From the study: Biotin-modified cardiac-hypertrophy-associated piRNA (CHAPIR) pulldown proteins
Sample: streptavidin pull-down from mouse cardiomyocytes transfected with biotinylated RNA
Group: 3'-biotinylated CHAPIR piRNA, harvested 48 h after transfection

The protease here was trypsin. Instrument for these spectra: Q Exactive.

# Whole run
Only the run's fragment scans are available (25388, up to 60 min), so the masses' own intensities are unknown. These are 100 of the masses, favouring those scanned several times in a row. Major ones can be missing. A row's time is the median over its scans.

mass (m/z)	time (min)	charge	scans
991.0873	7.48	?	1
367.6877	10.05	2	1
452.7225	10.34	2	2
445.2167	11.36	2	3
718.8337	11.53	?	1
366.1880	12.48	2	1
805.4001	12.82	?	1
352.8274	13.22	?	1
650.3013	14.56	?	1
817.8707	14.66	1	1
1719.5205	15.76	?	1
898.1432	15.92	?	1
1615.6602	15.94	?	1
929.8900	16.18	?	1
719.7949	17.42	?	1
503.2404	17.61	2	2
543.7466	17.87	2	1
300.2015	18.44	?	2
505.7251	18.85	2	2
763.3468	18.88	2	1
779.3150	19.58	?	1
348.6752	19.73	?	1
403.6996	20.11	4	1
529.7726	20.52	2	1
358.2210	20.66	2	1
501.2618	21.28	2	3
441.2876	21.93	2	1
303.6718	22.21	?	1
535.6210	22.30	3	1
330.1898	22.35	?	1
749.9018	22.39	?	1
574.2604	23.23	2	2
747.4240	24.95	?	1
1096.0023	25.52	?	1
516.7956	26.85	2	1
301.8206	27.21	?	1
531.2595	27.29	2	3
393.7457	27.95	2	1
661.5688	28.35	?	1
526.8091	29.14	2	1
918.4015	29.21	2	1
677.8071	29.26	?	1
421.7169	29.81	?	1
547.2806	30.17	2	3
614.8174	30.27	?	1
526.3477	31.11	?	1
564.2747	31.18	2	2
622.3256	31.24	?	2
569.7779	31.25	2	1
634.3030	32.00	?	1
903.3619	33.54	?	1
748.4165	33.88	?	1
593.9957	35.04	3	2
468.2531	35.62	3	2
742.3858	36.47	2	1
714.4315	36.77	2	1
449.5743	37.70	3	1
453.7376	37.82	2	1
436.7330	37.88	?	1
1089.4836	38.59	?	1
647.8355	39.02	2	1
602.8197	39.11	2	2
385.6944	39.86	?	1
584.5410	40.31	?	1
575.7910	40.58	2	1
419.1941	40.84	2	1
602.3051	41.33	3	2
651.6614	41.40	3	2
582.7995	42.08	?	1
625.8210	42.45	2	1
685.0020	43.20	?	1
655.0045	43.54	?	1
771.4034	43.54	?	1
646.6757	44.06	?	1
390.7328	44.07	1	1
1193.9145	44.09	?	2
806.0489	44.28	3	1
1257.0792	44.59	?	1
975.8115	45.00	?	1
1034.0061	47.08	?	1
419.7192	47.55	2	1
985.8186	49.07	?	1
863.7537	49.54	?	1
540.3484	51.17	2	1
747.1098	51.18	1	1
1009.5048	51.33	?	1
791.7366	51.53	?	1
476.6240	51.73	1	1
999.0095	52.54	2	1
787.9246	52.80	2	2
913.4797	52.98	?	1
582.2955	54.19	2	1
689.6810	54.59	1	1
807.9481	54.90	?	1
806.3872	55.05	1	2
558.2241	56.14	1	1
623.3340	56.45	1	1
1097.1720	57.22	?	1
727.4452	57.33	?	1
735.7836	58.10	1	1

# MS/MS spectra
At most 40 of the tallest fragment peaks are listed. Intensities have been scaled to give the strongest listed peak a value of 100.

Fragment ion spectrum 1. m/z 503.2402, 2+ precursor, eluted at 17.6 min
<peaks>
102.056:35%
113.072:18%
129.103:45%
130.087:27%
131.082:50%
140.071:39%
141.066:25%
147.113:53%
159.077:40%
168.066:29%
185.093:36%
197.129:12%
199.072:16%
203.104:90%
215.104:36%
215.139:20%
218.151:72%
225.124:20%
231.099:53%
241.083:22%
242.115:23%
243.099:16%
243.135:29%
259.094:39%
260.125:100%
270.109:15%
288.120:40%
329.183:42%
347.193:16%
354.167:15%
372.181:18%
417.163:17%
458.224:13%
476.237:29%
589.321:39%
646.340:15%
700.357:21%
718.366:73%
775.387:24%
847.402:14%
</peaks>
Proposed peptide: TEELEQEK - strong
From: Retinal guanylyl cyclase 1 (Gucy2e, P52785)
Identified fragments: a2 at 203.104; b2 at 231.099; y1 at 147.113; y1-H2O at 129.103; imm(E) at 102.056; y1-NH3 at 130.087; y6 at 775.387; y5 at 646.340

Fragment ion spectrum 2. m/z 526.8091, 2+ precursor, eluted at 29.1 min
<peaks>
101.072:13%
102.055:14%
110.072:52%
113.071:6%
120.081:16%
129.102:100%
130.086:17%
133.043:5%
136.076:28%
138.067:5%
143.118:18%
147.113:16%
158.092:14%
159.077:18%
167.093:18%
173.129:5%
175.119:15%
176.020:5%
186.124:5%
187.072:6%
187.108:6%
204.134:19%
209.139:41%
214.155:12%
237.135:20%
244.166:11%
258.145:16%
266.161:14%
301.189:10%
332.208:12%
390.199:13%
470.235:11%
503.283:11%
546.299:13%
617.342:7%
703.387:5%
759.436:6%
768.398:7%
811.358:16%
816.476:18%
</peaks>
Proposed peptide: HVLVTLGE[Carbamidomethyl]K - weak
From: Myosin light polypeptide 6 (Myl6, Q60605), if the peptide is right
Identified fragments: y1-H2O at 129.102; imm(H) at 110.072; a2 at 209.139; b2 at 237.135; y7 at 816.476; y1-NH3 at 130.086; y1 at 147.113; y3 at 390.199; b6++ at 332.208; y4 at 503.283; y6 at 703.387

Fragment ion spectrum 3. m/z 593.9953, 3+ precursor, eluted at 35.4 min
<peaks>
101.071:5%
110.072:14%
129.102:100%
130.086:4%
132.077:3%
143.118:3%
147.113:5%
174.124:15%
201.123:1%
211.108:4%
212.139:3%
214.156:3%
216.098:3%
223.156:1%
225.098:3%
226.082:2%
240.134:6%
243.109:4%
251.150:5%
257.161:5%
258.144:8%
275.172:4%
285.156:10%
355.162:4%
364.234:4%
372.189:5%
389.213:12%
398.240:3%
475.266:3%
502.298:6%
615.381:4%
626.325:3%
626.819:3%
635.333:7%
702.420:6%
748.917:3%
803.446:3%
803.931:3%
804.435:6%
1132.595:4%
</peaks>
Proposed peptide: [Carbamidomethyl]-VQLLHSQNTSLINQK - moderate
From: Myosin-6 (Myh6, Q02566) (or a close relative), if the peptide is right
Identified fragments: a1 at 129.102; imm(H) at 110.072; y3 at 389.213; b2 at 285.156; y2-NH3 at 258.144; y11++ at 635.333; y6 at 702.420; y4 at 502.298; a2 at 257.161; int LH at 251.150; imm(Q) at 101.071; y3-NH3 at 372.189; y1 at 147.113; y10 at 1132.595; int LLH at 364.234; int QN at 243.109; y1-NH3 at 130.086; y2 at 275.172; y5 at 615.381; int HS at 225.098; y11-NH3++ at 626.819; b3 at 398.240; y14-NH3++ at 803.931; int SQ at 216.098; y11-H2O++ at 626.325; int LH-CO at 223.156; int SL at 201.123

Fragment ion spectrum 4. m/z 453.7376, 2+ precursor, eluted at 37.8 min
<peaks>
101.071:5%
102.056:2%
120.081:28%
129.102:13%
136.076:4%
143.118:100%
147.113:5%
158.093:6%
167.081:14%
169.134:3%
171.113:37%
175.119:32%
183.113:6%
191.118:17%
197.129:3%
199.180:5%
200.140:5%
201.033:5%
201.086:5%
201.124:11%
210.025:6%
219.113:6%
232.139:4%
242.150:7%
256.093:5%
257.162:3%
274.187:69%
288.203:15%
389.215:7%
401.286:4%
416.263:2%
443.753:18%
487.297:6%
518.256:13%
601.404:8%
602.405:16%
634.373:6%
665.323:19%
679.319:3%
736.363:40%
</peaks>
Proposed peptide: GIAFEDVR - very strong
From: Medium-chain specific acyl-CoA dehydrogenase, mitochondrial (Acadm, P45952)
Identified fragments: a2 at 143.118; y2 at 274.187; y6 at 736.363; b2 at 171.113; y1 at 175.119; imm(F) at 120.081; y5 at 665.323; int AF-CO at 191.118; b5 at 518.256; b3 at 242.150; b4 at 389.215; int AF at 219.113; y1-NH3 at 158.093; y2-NH3 at 257.162; imm(E) at 102.056

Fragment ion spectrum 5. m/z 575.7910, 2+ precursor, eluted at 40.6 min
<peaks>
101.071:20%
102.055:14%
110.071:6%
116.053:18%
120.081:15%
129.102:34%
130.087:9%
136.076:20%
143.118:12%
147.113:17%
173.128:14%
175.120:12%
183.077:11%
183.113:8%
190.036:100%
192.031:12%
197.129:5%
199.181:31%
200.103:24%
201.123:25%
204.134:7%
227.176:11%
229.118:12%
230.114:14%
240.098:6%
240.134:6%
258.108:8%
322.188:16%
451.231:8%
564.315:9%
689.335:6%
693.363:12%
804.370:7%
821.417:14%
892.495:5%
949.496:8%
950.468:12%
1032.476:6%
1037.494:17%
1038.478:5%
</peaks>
Proposed peptide: LSEQELEFR - very strong
From: MICOS complex subunit Mic60 (Immt, Q8CAQ8)
Identified fragments: b2 at 201.123; imm(Q) at 101.071; y8 at 1037.494; y2 at 322.188; imm(F) at 120.081; imm(E) at 102.055; y6 at 821.417; a2 at 173.128; y5 at 693.363; y1 at 175.120; y7 at 950.468; y4 at 564.315; y3 at 451.231; b2-H2O at 183.113

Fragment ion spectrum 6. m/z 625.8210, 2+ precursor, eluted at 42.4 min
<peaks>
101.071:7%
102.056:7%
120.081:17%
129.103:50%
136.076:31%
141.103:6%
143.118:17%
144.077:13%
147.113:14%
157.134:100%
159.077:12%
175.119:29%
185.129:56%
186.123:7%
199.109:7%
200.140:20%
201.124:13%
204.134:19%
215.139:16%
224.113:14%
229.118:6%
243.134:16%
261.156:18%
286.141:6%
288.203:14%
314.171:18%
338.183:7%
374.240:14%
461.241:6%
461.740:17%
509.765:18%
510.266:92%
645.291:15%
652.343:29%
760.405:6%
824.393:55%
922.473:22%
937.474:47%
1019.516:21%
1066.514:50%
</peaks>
Proposed peptide: ALELD[Carbamidomethyl]SNLYR - strong
From: Myosin-9 (Myh9, Q8VDD5)
Identified fragments: a2 at 157.134; b2 at 185.129; y6 at 824.393; y8 at 1066.514; y7 at 937.474; imm(Y) at 136.076; y1 at 175.119; y5 at 652.343; b3 at 314.171; int LE-CO at 215.139; int LE at 243.134; imm(E) at 102.056; y2 at 338.183; int LD[Carbamidomethyl] at 286.141

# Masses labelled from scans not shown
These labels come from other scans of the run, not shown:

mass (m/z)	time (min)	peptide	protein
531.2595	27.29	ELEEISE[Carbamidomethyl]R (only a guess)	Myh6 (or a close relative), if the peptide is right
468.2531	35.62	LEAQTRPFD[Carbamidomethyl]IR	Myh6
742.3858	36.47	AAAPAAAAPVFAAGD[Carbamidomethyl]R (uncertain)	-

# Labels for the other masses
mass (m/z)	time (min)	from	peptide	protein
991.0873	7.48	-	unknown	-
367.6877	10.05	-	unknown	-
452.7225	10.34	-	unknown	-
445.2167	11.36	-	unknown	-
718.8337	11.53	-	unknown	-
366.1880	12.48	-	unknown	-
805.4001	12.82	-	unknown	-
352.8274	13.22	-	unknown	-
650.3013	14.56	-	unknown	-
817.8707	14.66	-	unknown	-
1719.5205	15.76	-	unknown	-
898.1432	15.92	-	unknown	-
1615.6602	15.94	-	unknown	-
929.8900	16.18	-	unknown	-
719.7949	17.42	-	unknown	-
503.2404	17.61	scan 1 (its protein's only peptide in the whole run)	TEELEQEK	Gucy2e (rests on one peptide)
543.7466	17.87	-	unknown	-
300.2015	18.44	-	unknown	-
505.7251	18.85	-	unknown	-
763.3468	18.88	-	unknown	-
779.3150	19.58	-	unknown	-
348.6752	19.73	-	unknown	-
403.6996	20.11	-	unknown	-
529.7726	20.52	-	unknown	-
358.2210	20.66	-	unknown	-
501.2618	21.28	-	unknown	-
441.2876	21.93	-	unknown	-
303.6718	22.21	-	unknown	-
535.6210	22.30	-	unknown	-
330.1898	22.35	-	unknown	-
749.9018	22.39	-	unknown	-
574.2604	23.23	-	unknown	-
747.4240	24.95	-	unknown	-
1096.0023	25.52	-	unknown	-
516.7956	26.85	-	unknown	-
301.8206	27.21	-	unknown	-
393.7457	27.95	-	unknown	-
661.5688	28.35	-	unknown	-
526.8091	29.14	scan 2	HVLVTLGE[Carbamidomethyl]K (uncertain)	Myl6, if the peptide is right
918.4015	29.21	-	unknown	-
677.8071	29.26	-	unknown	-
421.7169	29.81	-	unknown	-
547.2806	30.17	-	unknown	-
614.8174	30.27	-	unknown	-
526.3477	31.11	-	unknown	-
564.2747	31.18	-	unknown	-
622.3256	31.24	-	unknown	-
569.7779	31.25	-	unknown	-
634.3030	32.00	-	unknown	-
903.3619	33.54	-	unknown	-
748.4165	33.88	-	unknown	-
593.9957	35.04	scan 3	[Carbamidomethyl]-VQLLHSQNTSLINQK (uncertain)	Myh6 (or a close relative), if the peptide is right
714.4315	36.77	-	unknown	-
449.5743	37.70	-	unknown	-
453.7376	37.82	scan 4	GIAFEDVR	Acadm
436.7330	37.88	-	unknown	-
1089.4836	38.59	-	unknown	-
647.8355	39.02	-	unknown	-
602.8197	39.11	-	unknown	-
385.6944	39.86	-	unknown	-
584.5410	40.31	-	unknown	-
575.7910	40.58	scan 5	LSEQELEFR	Immt
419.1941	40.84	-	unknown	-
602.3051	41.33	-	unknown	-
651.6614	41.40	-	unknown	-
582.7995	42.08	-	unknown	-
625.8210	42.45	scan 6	ALELD[Carbamidomethyl]SNLYR	Myh9
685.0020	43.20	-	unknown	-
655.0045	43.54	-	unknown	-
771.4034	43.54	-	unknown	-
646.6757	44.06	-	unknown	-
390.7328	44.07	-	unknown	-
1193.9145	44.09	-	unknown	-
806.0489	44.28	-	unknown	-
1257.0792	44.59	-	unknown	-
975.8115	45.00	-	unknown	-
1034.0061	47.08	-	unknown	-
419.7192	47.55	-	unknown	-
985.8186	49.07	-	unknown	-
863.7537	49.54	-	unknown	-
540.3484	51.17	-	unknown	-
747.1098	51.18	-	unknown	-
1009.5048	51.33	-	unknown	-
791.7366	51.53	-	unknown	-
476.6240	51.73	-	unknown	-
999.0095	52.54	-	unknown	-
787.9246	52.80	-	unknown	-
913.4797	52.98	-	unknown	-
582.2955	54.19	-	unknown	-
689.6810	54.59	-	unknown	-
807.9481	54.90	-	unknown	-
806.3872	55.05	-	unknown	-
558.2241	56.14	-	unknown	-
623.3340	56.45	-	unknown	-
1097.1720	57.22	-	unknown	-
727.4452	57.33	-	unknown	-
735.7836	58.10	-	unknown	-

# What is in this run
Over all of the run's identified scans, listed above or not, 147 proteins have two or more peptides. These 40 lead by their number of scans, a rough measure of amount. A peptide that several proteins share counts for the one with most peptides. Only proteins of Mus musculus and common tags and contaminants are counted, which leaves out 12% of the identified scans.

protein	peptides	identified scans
Myosin-6 (Myh6, Q02566)	148	288
Myosin-9 (Myh9, Q8VDD5)	40	53
Actin, aortic smooth muscle (Acta2, P62737) (or a close relative)	22	43
Albumin (ALB, P02769, Bos taurus), a common contaminant	22	43
Myosin-10 (Myh10, Q61879)	30	37
Fibronectin (Fn1, P11276)	26	33
Tropomyosin alpha-1 chain (Tpm1, P58771)	18	29
Keratin, type I cytoskeletal 10 (KRT10, P13645, Homo sapiens), a common contaminant	18	26
Titin (Ttn, A2ASS6)	25	25
Vimentin (Vim, P20152)	20	24
Keratin, type II cytoskeletal 1 (KRT1, P04264, Homo sapiens), a common contaminant	14	24
Myosin-7 (Myh7, Q91Z83)	15	22
Myosin light chain 3 (Myl3, P09542)	8	16
Alpha-actinin-2 (Actn2, Q9JI91)	12	14
ATP synthase F(1) complex subunit alpha, mitochondrial (Atp5f1a, Q03265)	10	14
ATP synthase F(1) complex catalytic subunit beta, mitochondrial (Atp5f1b, P56480)	10	13
Keratin, type I cytoskeletal 9 (KRT9, P35527, Homo sapiens), a common contaminant	10	13
ADP/ATP translocase 1 (Slc25a4, P48962)	11	12
Troponin T, cardiac muscle (Tnnt2, P50752)	8	12
Myosin regulatory light chain 2, ventricular/cardiac muscle isoform (Myl2, P51667)	8	12
MICOS complex subunit Mic60 (Immt, Q8CAQ8)	11	11
Keratin, type II cytoskeletal 6A (KRT6A, P02538, Homo sapiens), a common contaminant	11	11
Actin, cytoplasmic 2 (Actg1, P63260) (or a close relative)	5	11
Stress-70 protein, mitochondrial (Hspa9, P38647)	10	10
Aconitate hydratase, mitochondrial (Aco2, Q99KI0)	10	10
Sarcoplasmic/endoplasmic reticulum calcium ATPase 2 (Atp2a2, O55143)	8	10
Elongation factor 1-alpha 1 (Eef1a1, P10126)	7	10
Desmoplakin (Dsp, E9Q557)	9	9
Isocitrate dehydrogenase [NADP], mitochondrial (Idh2, P54071)	8	9
Desmin (Des, P31001)	8	9
Keratin, type II cytoskeletal 2 epidermal (KRT2, P35908, Homo sapiens), a common contaminant	7	9
Beta-lactoglobulin (LGB, P02754, Bos taurus), a common contaminant	6	9
Streptavidin (P22629, Streptomyces avidinii), a common contaminant	5	9
Trypsin (P00761, Sus scrofa), a common contaminant	3	9
Non-selective voltage-gated ion channel VDAC2 (Vdac2, Q60930)	7	8
Serpin H1 (Serpinh1, P19324)	7	8
Keratin, type I cytoskeletal 14 (KRT14, P02533, Homo sapiens), a common contaminant	7	8
Hemoglobin fetal subunit beta (P02081, Bos taurus), a common contaminant	6	8
Annexin A6 (Anxa6, P14824)	7	7
Histone H4 (H4c1, P62806)	5	7